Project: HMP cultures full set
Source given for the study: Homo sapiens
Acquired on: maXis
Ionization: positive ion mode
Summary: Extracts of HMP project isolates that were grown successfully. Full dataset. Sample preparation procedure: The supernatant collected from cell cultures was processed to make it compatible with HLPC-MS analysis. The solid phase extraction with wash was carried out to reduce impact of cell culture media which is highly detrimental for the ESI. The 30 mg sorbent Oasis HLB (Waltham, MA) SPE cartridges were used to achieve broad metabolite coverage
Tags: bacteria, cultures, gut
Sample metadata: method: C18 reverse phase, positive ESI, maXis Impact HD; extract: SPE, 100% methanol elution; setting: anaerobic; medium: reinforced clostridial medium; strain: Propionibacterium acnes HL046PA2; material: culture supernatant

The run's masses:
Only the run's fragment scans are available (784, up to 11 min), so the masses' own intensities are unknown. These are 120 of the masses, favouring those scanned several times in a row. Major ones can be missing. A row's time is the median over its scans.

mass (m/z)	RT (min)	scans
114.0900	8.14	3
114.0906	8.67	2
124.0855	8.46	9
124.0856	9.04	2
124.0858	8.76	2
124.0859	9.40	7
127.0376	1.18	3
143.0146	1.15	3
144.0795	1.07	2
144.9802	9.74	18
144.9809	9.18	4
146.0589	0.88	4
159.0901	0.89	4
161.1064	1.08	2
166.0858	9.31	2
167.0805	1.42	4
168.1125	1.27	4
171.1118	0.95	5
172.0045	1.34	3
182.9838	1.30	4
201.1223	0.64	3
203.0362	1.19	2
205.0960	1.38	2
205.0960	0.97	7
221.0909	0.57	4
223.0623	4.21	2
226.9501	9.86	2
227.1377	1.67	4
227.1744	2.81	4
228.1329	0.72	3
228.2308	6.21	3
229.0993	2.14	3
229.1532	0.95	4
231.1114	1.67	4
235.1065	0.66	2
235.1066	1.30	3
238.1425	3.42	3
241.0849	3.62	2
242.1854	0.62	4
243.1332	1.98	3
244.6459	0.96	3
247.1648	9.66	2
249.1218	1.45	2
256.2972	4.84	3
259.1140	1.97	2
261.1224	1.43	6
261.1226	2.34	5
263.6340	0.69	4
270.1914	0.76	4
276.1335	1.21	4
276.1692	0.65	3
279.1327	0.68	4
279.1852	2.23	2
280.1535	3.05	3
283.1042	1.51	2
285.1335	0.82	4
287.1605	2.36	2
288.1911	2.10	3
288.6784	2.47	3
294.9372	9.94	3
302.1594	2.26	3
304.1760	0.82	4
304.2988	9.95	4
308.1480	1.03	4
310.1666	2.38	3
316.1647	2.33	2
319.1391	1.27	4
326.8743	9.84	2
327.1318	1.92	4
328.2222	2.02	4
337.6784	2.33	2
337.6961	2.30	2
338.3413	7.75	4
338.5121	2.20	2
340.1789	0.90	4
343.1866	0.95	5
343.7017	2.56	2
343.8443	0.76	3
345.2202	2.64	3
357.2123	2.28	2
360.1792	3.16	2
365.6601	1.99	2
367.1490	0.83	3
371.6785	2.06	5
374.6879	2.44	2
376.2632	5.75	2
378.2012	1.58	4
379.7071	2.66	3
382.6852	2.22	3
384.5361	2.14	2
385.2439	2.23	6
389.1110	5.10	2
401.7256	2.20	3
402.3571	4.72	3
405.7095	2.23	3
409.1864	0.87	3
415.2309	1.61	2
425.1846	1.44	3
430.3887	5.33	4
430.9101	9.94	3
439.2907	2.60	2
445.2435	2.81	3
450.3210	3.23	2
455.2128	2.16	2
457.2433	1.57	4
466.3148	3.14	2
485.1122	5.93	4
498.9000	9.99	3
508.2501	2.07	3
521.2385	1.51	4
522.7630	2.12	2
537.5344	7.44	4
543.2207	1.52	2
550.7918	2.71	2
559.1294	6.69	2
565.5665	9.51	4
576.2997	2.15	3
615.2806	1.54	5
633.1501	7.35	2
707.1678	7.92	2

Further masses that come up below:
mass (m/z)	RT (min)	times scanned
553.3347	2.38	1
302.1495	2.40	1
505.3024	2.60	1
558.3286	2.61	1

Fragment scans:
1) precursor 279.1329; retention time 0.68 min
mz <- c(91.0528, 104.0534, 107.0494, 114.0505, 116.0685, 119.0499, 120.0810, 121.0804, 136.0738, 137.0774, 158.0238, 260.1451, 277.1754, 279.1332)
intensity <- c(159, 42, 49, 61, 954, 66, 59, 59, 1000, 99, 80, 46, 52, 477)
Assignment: [M+H]+ of C14H18N2O4; probably tyrosyl-proline, NC(Cc1ccc(O)cc1)C(=O)N1CCCC1C(=O)O or a near isomer. Likely class: Carboxylic acids and derivatives. This scan alone may not settle the call.
Candidates for C14H18N2O4 [M+H]+, with the chance of each:
  tyrosyl-proline, NC(Cc1ccc(O)cc1)C(=O)N1CCCC1C(=O)O (45%)
  not listed (55%)
Peak assignments:
  279.1332 precursor
  120.0810 C8H10N+ loss of C6H9NO4
  119.0499 C8H7O+ loss of C6H12N2O3
  107.0494 C7H7O+ loss of C7H12N2O3
  91.0528 C7H7+ loss of C7H12N2O4

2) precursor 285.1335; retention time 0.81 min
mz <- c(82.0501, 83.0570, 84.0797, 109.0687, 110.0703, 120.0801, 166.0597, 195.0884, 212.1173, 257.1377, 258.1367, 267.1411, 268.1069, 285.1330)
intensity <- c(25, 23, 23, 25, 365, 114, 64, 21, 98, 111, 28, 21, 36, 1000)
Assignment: [M+H]+ of C15H16N4O2; a weak lead is CYCLO(-HIS-PHE), O=C1NC(Cc2cnc[nH]2)C(=O)NC1Cc1ccccc1 or something close to it. Likely class: Carboxylic acids and derivatives.
Peak assignments:
  285.1330 precursor
  268.1069 C15H14N3O2+ loss of NH3
  257.1377 C14H17N4O+ loss of CO
  212.1173 C13H14N3+ loss of C2H3NO2
  195.0884 C8H11N4O2+ loss of C7H6
  166.0597 C7H8N3O2+ loss of C8H9N
  120.0801 C8H10N+ loss of C7H7N3O2
  110.0703 C5H8N3+ loss of C10H9NO2
  84.0797 C5H10N+

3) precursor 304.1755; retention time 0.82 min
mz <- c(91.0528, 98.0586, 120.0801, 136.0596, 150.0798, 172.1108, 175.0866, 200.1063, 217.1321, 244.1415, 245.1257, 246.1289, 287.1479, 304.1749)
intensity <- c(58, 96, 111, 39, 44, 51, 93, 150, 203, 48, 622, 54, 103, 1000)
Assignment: [M+H]+ of C15H21N5O2; probably N=C(N)NCCCC1NC(=O)C(Cc2ccccc2)NC1=O or a near isomer. Likely class: Carboxylic acids and derivatives.
Peak assignments:
  304.1749 precursor
  287.1479 C15H19N4O2+ loss of NH3
  245.1257 C12H15N5O+•
  217.1321 C13H17N2O+ loss of C2H5N3O
  200.1063 C13H14NO+ loss of C2H8N4O
  175.0866 C10H11N2O+ loss of C5H11N3O
  172.1108 C12H14N+ loss of C3H8N4O2
  120.0801 C8H10N+ loss of C7H12N4O2
  91.0528 C7H7+

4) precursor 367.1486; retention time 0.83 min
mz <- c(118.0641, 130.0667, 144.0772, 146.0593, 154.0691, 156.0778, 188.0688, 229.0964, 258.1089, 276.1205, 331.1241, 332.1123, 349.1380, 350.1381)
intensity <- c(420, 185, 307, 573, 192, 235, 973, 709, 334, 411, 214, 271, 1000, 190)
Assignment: [M+H]+ of C17H22N2O7; probably 1-beta-D-Glucopyranosyl-L-tryptophan, NC(Cc1cn(C2OC(CO)C(O)C(O)C2O)c2ccccc12)C(=O)O or a near isomer.
Candidates for C17H22N2O7 [M+H]+, with the chance of each:
  1-beta-D-Glucopyranosyl-L-tryptophan, NC(Cc1cn(C2OC(CO)C(O)C(O)C2O)c2ccccc12)C(=O)O (10%)
  Tryptophan 2-C-mannoside, NC(Cc1c(C2OC(CO)C(O)C(O)C2O)[nH]c2ccccc12)C(=O)O (10%)
  not listed (80%)
Peak assignments:
  349.1380 C17H21N2O6+ loss of H2O
  332.1123 C17H18NO6+ loss of H2O + NH3
  276.1205 C15H18NO4+ loss of C2H5NO3
  258.1089 C12H18O6+•
  229.0964 C13H13N2O2+ loss of C4H10O5
  188.0688 C11H10NO2+ loss of C6H13NO5
  146.0593 C9H8NO+
  118.0641 C8H8N+

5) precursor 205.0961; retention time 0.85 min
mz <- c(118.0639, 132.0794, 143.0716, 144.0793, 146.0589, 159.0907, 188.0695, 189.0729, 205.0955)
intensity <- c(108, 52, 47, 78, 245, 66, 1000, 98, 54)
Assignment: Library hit: Tryptophan; C11H12N2O2; [M+H]+; NC(Cc1c[nH]c2ccccc12)C(=O)O. Could also be O=C(O)CNCc1c[nH]c2ccccc12.
Peak assignments:
  205.0955 precursor
  188.0695 C11H10NO2+ loss of NH3
  159.0907 C10H11N2+ loss of CH2O2
  146.0589 C9H8NO+ loss of C2H5NO
  144.0793 C10H10N+ loss of CH3NO2
  132.0794 C9H10N+ loss of C2H3NO2
  118.0639 C8H8N+ loss of C3H5NO2

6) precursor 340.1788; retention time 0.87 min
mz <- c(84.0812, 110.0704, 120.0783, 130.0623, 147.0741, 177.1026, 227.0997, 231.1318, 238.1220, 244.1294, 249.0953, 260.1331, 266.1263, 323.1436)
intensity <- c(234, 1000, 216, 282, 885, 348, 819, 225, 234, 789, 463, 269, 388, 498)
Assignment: [M+H]+ of C18H21N5O2; probably Alogliptin, Cn1c(=O)cc(N2CCCC(N)C2)n(Cc2ccccc2C#N)c1=O or a near isomer. This scan alone may not settle the call.
Candidates for C18H21N5O2 [M+H]+, with the chance of each:
  Alogliptin, Cn1c(=O)cc(N2CCCC(N)C2)n(Cc2ccccc2C#N)c1=O (44%)
  not listed (56%)
Peak assignments:
  266.1263 C16H16N3O+ loss of C2H6N2O
  244.1294 C13H16N4O+•
  238.1220 C16H16NO+ loss of C2H6N4O
  177.1026 C10H13N2O+ loss of C8H9N3O
  110.0704 C5H8N3+
  84.0812 C5H10N+

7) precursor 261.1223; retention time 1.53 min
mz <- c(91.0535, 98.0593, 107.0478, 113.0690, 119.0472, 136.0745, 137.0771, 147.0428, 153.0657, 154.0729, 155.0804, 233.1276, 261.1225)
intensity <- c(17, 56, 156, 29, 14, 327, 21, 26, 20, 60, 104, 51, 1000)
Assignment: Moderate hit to cyclo(tyrosyl-prolyl), O=C1C(Cc2ccc(O)cc2)N=C(O)C2CCCN12; C14H16N2O3 as [M+H]+. The formula is firmer than the structure.
Peak assignments:
  261.1225 precursor
  233.1276 C13H17N2O2+ loss of CO
  155.0804 C7H11N2O2+ loss of C7H6O
  154.0729 C7H10N2O2+•
  153.0657 C7H9N2O2+ loss of C7H8O
  147.0428 C9H7O2+ loss of C5H10N2O
  136.0745 C8H10NO+ loss of C6H7NO2
  107.0478 C7H7O+ loss of C7H10N2O2
  98.0593 C5H8NO+ loss of C9H9NO2
  91.0535 C7H7+ loss of C7H10N2O3

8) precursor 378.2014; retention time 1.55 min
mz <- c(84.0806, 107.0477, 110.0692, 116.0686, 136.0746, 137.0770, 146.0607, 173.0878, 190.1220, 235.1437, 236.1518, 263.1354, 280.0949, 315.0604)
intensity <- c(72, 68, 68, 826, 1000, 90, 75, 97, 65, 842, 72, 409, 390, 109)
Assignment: [M+H]+ of C19H27N3O5; a weak lead is Tyr-Val-Pro, CC(C)C(NC(=O)C(N)Cc1ccc(O)cc1)C(=O)N1CCCC1C(=O)O or something close to it. This scan alone may not settle the call.
Peak assignments:
  235.1437 C13H19N2O2+ loss of C6H9NO3
  190.1220 C12H16NO+ loss of C7H12N2O4
  146.0607 C9H8NO+
  136.0746 C8H10NO+
  84.0806 C5H10N+

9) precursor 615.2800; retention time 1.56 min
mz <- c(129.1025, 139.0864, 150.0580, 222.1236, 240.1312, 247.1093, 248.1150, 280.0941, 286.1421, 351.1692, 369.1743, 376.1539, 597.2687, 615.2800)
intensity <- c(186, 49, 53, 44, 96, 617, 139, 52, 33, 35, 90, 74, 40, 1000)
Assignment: Likely formula C26H42N6O9S ([M+H]+, ion C26H43N6O9S+).
Candidates for C26H42N6O9S [M+H]+, with the chance of each:
  CSCCC(NC(=O)C1CCCN1C(=O)C(CCC(=O)O)NC(=O)C(CCCCN)NC(=O)C1CCC(=O)N1)C(=O)O (in silico) (23%)
  not listed (77%)
Peak assignments:
  615.2800 precursor
  597.2687 C26H41N6O8S+ loss of H2O
  351.1692 C13H27N4O5S+
  222.1236 C11H16N3O2+
  150.0580 C5H12NO2S+
  139.0864 C7H11N2O+
  129.1025 C6H13N2O+

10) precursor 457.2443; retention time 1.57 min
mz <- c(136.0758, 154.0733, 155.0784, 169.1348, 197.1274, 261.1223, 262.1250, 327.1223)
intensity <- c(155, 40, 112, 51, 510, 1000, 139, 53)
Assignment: [M+H]+ of C24H32N4O5; a weak lead is Mabetailiamide, CC(C)C1NC(=O)C2CCCN2C(=O)C(Cc2ccc(O)cc2)NC(=O)C2CCCN2C1=O or something close to it. Likely class: Carboxylic acids and derivatives.
Peak assignments:
  327.1223 C19H19O5+ loss of C5H14N4
  261.1223 C14H17N2O3+ loss of C10H16N2O2
  197.1274 C10H17N2O2+
  136.0758 C8H10NO+

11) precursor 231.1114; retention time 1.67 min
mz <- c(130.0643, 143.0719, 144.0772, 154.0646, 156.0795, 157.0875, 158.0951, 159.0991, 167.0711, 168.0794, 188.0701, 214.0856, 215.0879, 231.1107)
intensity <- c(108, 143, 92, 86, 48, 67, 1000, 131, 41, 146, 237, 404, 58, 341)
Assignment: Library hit: Tetrahydroharman-3-carboxylic acid; C13H14N2O2; [M+H]+; CC1NC(C(=O)O)Cc2c1[nH]c1ccccc21. A positional isomer or stereoisomer could give the same spectrum. Belongs to Harmala alkaloids.
Peak assignments:
  231.1107 precursor
  214.0856 C13H12NO2+ loss of NH3
  188.0701 C11H10NO2+ loss of C2H5N
  168.0794 C12H10N+ loss of CH5NO2
  158.0951 C11H12N+ loss of C2H3NO2
  156.0795 C11H10N+ loss of C2H5NO2
  154.0646 C11H8N+ loss of C2H7NO2
  143.0719 C10H9N+•
  130.0643 C9H8N+ indolylmethyl (quinolinium)

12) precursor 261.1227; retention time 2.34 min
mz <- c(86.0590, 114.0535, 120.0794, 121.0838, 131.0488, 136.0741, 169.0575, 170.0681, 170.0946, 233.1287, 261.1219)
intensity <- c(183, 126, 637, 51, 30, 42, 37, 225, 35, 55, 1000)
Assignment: Level 3: C14H16N2O3 | [M+H]+ | cyclo(Phe-4-Hyp) or isomer | O=C1NC(Cc2ccccc2)C(=O)N2CC(O)CC12.
Peak assignments:
  261.1219 precursor
  233.1287 C13H17N2O2+ loss of CO
  170.0681 C7H10N2O3+•
  131.0488 C9H7O+ loss of C5H10N2O2
  120.0794 C8H10N+ loss of C6H7NO3
  114.0535 C5H8NO2+ loss of C9H9NO

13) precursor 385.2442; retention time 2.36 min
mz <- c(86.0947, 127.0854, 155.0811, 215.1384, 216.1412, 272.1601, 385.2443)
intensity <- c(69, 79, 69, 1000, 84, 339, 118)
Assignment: Likely formula C18H32N4O5 ([M+H]+, ion C18H33N4O5+). Likely class: Polypeptides.
Candidates for C18H32N4O5 [M+H]+, with the chance of each:
  CCC(C)C(N)C(=O)NCC(=O)N1CCCC1C(=O)NC(C(=O)O)C(C)C (in silico) (11%)
  CC(C)CC(N)C(=O)NCC(=O)N1CCCC1C(=O)NC(C(=O)O)C(C)C (in silico) (11%)
  not listed (78%)
Peak assignments:
  385.2443 precursor
  272.1601 C12H22N3O4+ loss of C6H11NO
  215.1384 C10H19N2O3+ loss of C8H14N2O2
  155.0811 C7H11N2O2+
  127.0854 C6H11N2O+

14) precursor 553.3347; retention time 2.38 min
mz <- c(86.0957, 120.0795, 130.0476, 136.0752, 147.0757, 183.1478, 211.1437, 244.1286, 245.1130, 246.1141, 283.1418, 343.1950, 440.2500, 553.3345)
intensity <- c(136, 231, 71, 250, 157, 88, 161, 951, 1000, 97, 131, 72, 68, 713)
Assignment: [M+H]+ of C26H44N6O7; a weak lead is CC(C)CC(N)C(=O)N1CCCC1C(=O)NC(C(=O)N1CCCC1C(=O)NC(CCC(N)=O)C(=O)O)C(C)C or something close to it.
Peak assignments:
  553.3345 precursor
  244.1286 C10H18N3O4+
  211.1437 C11H19N2O2+
  183.1478 C10H19N2O+
  147.0757 C5H11N2O3+
  136.0752 C8H10NO+
  120.0795 C8H10N+
  86.0957 C5H12N+

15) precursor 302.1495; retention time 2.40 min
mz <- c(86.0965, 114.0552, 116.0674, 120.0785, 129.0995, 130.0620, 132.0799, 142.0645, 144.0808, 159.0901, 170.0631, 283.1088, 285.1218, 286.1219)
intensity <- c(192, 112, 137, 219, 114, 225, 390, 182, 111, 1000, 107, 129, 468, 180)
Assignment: [M+H]+ of C16H19N3O3; probably trp-pro, NC(Cc1c[nH]c2ccccc12)C(=O)N1CCCC1C(=O)O or a near isomer. Likely class: Carboxylic acids and derivatives.
Peak assignments:
  285.1218 C16H17N2O3+ loss of NH3
  159.0901 C10H11N2+ loss of C6H9NO3
  144.0808 C10H10N+ loss of C6H10N2O3
  142.0645 C10H8N+ loss of C6H12N2O3
  132.0799 C9H10N+ loss of C7H10N2O3
  114.0552 C5H8NO2+ loss of C11H12N2O
  86.0965 C5H12N+

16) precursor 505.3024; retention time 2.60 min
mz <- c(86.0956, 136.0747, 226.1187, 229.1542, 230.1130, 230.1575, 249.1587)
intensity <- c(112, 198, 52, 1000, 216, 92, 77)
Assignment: [M+H]+ of C26H40N4O6; a weak lead is CCC(C)C(NC(=O)C1CCCN1C(=O)C(NC(=O)C(N)Cc1ccc(O)cc1)C(C)CC)C(=O)O or something close to it.
Candidates for C26H40N4O6 [M+H]+, with the chance of each:
  CCC(C)C(NC(=O)C1CCCN1C(=O)C(NC(=O)C(N)Cc1ccc(O)cc1)C(C)CC)C(=O)O (38%)
  CCC(C)C(NC(=O)C1CCCN1C(=O)C(CC(C)C)NC(=O)C(N)Cc1ccc(O)cc1)C(=O)O (in silico) (3%)
  CCC(C)C(NC(=O)C(N)Cc1ccc(O)cc1)C(=O)N1CCCC1C(=O)NC(CC(C)C)C(=O)O (in silico) (3%)
  not listed (56%)
Peak assignments:
  249.1587 C14H21N2O2+
  230.1130 C9H16N3O4+
  229.1542 C11H21N2O3+
  226.1187 C10H16N3O3+
  136.0747 C8H10NO+
  86.0956 C5H12N+

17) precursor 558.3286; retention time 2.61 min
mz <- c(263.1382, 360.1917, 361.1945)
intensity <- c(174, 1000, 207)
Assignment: [M+H]+ of C29H43N5O6; probably CC(C)C(N)C(=O)NC(C(=O)N1CCCC1C(=O)N1CCCC1C(=O)NC(Cc1ccccc1)C(=O)O)C(C)C or a near isomer. Likely class: Polypeptides.
Peak assignments:
  360.1917 C19H26N3O4+ loss of C10H18N2O2
  263.1382 C14H19N2O3+

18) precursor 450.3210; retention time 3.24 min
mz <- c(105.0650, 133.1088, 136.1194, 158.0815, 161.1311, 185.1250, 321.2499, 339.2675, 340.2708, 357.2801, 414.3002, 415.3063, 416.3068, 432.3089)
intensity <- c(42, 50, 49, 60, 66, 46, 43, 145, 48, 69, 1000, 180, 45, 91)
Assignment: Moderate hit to Glycoursodeoxycholic acid, CC(CCC(=O)NCC(=O)O)C1CCC2C3C(O)CC4CC(O)CCC4(C)C3CCC12C; C26H43NO5 as [M+H]+. The formula is firmer than the structure. The spectrum does not separate it from Glycohyodeoxycholic acid (CC(CCC(=O)NCC(=O)O)C1CCC2C3CC(O)C4CC(O)CCC4(C)C3CCC12C). (Steroids and steroid derivatives).
Peak assignments:
  432.3089 C26H42NO4+ loss of H2O
  414.3002 C26H40NO3+ loss of 2 H2O
  339.2675 C24H35O+
  158.0815 C7H12NO3+

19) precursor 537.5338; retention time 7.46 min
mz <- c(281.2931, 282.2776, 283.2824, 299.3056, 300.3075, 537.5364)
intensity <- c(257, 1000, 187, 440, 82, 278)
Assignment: [M+H]+ of C34H68N2O2; a weak lead is N-[2-(hexadecanoylamino)ethyl]hexadecanamide, CCCCCCCCCCCCCCCC(=O)NCCNC(=O)CCCCCCCCCCCCCCC or something close to it. Likely class: Fatty Acyls.
Peak assignments:
  537.5364 precursor
  299.3056 C18H39N2O+
  282.2776 C18H36NO+
  281.2931 C18H37N2+

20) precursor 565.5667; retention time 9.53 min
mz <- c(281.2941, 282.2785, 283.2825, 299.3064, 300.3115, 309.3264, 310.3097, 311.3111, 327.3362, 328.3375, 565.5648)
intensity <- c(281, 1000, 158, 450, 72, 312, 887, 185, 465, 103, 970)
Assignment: [M+H]+ of C36H72N2O2; probably N-[2-(hexadecanoylamino)ethyl]octadecanamide, CCCCCCCCCCCCCCCCCC(=O)NCCNC(=O)CCCCCCCCCCCCCCC or a near isomer. Likely class: Fatty Acyls.
Peak assignments:
  565.5648 precursor
  327.3362 C20H43N2O+
  310.3097 C20H40NO+
  309.3264 C20H41N2+
  299.3064 C18H39N2O+
  282.2785 C18H36NO+
  281.2941 C18H37N2+

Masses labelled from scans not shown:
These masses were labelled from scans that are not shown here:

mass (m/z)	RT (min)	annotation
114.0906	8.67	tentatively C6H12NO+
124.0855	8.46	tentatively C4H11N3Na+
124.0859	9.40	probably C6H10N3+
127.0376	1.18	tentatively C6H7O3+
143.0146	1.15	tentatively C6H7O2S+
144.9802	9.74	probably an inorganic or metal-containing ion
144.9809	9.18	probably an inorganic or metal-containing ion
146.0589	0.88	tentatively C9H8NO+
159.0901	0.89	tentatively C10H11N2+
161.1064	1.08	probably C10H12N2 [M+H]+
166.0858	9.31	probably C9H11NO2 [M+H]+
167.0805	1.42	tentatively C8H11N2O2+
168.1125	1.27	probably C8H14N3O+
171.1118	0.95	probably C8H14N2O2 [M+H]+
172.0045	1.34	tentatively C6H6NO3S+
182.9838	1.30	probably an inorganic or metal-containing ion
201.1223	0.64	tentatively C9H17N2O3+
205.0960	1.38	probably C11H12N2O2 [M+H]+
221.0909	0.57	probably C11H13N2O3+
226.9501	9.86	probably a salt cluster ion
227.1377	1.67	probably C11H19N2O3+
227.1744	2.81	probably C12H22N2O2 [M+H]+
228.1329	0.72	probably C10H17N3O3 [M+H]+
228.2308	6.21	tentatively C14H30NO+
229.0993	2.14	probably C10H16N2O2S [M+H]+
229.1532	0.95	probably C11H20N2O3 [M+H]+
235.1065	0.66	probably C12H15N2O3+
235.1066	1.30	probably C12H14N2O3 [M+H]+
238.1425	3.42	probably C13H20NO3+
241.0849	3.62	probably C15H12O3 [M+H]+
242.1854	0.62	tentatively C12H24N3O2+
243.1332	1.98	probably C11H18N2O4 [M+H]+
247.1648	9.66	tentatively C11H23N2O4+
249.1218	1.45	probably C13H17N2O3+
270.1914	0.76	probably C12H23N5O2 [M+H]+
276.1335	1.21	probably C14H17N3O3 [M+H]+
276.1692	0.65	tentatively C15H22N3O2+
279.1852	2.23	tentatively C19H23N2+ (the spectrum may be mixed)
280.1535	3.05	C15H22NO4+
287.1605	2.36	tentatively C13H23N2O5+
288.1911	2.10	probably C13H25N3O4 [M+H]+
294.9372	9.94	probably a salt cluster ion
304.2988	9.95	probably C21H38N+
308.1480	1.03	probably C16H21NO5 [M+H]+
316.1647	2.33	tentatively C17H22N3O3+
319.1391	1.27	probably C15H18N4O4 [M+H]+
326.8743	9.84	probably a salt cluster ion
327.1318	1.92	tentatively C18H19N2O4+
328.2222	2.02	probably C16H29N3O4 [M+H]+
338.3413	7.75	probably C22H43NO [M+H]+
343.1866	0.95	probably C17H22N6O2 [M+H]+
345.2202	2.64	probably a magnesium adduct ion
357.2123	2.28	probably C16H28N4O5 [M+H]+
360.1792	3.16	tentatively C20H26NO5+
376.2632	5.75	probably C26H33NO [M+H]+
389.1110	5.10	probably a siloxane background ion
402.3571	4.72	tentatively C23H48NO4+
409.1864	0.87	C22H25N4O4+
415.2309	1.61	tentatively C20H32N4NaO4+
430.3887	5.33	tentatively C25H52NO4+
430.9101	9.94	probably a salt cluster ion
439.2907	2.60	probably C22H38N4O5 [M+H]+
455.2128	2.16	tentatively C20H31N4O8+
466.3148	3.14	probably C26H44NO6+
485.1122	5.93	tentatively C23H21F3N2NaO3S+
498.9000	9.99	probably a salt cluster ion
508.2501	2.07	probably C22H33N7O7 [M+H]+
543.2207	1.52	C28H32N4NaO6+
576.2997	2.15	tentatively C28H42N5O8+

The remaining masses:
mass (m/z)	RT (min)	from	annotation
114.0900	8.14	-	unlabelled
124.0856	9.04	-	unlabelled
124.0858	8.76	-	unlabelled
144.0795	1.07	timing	probably [M+H-NH3]+ of the molecule that gives 161.1064 (C10H12N2)
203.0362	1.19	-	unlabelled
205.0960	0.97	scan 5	putatively Tryptophan or an isomer, C11H12N2O2 [M+H]+
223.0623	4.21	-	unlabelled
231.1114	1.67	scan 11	putatively Tetrahydroharman-3-carboxylic acid, C13H14N2O2 [M+H]+
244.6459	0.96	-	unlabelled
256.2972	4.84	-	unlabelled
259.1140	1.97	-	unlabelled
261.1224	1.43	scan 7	tentatively cyclo(tyrosyl-prolyl) or an isomer, C14H16N2O3 [M+H]+
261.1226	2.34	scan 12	tentatively cyclo(Phe-4-Hyp) or an isomer, C14H16N2O3 [M+H]+
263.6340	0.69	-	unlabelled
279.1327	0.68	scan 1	likely tyrosyl-proline or an isomer, C14H18N2O4 [M+H]+
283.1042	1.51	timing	probably [M+Na]+ of the molecule that gives 261.1224 (tentatively cyclo(tyrosyl-prolyl) or an isomer)
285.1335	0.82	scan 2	tentatively CYCLO(-HIS-PHE) or an isomer, C15H16N4O2 [M+H]+
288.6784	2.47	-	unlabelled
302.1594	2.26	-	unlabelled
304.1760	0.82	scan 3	likely N=C(N)NCCCC1NC(=O)C(Cc2ccccc2)NC1=O or an isomer, C15H21N5O2 [M+H]+
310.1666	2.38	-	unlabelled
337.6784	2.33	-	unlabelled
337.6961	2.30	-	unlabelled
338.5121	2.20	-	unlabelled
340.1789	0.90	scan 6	likely Alogliptin or an isomer, C18H21N5O2 [M+H]+
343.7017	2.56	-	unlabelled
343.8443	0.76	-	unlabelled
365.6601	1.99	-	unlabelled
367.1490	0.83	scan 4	likely 1-beta-D-Glucopyranosyl-L-tryptophan or an isomer, C17H22N2O7 [M+H]+
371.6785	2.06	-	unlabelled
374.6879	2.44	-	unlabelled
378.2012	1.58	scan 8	tentatively Tyr-Val-Pro or an isomer, C19H27N3O5 [M+H]+
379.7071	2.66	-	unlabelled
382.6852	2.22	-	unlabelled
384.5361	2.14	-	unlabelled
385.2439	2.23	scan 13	probably C18H32N4O5 [M+H]+
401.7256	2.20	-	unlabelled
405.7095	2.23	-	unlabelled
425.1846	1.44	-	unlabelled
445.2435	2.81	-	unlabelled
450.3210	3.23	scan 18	tentatively Glycoursodeoxycholic acid or an isomer, C26H43NO5 [M+H]+
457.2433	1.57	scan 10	tentatively Mabetailiamide or an isomer, C24H32N4O5 [M+H]+
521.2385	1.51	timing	probably [2M+H]+ of the molecule that gives 261.1224 (tentatively cyclo(tyrosyl-prolyl) or an isomer)
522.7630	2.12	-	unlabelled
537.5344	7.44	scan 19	tentatively N-[2-(hexadecanoylamino)ethyl]hexadecanamide or an isomer, C34H68N2O2 [M+H]+, usually a lab contaminant
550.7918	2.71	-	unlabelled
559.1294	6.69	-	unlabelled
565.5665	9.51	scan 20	likely N-[2-(hexadecanoylamino)ethyl]octadecanamide or an isomer, C36H72N2O2 [M+H]+, usually a lab contaminant
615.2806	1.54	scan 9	probably C26H42N6O9S [M+H]+
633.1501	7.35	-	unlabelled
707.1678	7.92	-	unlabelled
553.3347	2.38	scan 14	tentatively CC(C)CC(N)C(=O)N1CCCC1C(=O)NC(C(=O)N1CCCC1C(=O)NC(CCC(N)=O)C(=O)O)C(C)C or an isomer, C26H44N6O7 [M+H]+
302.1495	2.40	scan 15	likely trp-pro or an isomer, C16H19N3O3 [M+H]+
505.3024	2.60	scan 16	tentatively CCC(C)C(NC(=O)C1CCCN1C(=O)C(NC(=O)C(N)Cc1ccc(O)cc1)C(C)CC)C(=O)O or an isomer, C26H40N4O6 [M+H]+
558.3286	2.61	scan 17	likely CC(C)C(N)C(=O)NC(C(=O)N1CCCC1C(=O)N1CCCC1C(=O)NC(Cc1ccccc1)C(=O)O)C(C)C or an isomer, C29H43N5O6 [M+H]+

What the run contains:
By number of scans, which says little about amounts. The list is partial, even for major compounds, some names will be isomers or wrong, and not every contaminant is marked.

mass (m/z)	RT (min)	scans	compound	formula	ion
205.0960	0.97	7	putatively Tryptophan or an isomer	C11H12N2O2	[M+H]+
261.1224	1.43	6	tentatively cyclo(tyrosyl-prolyl) or an isomer	C14H16N2O3	[M+H]+
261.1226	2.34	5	tentatively cyclo(Phe-4-Hyp) or an isomer	C14H16N2O3	[M+H]+
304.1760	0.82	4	likely N=C(N)NCCCC1NC(=O)C(Cc2ccccc2)NC1=O or an isomer	C15H21N5O2	[M+H]+
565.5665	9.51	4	likely N-[2-(hexadecanoylamino)ethyl]octadecanamide or an isomer, usually a lab contaminant	C36H72N2O2	[M+H]+
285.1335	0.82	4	tentatively CYCLO(-HIS-PHE) or an isomer	C15H16N4O2	[M+H]+
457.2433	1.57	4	tentatively Mabetailiamide or an isomer	C24H32N4O5	[M+H]+
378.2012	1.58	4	tentatively Tyr-Val-Pro or an isomer	C19H27N3O5	[M+H]+
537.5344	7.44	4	tentatively N-[2-(hexadecanoylamino)ethyl]hexadecanamide or an isomer, usually a lab contaminant	C34H68N2O2	[M+H]+
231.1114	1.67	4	putatively Tetrahydroharman-3-carboxylic acid	C13H14N2O2	[M+H]+
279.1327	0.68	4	likely tyrosyl-proline or an isomer	C14H18N2O4	[M+H]+
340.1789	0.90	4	likely Alogliptin or an isomer	C18H21N5O2	[M+H]+
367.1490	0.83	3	likely 1-beta-D-Glucopyranosyl-L-tryptophan or an isomer	C17H22N2O7	[M+H]+
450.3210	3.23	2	tentatively Glycoursodeoxycholic acid or an isomer	C26H43NO5	[M+H]+
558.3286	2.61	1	likely CC(C)C(N)C(=O)NC(C(=O)N1CCCC1C(=O)N1CCCC1C(=O)NC(Cc1ccccc1)C(=O)O)C(C)C or an isomer	C29H43N5O6	[M+H]+
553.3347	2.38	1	tentatively CC(C)CC(N)C(=O)N1CCCC1C(=O)NC(C(=O)N1CCCC1C(=O)NC(CCC(N)=O)C(=O)O)C(C)C or an isomer	C26H44N6O7	[M+H]+
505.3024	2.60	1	tentatively CCC(C)C(NC(=O)C1CCCN1C(=O)C(NC(=O)C(N)Cc1ccc(O)cc1)C(C)CC)C(=O)O or an isomer	C26H40N4O6	[M+H]+
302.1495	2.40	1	likely trp-pro or an isomer	C16H19N3O3	[M+H]+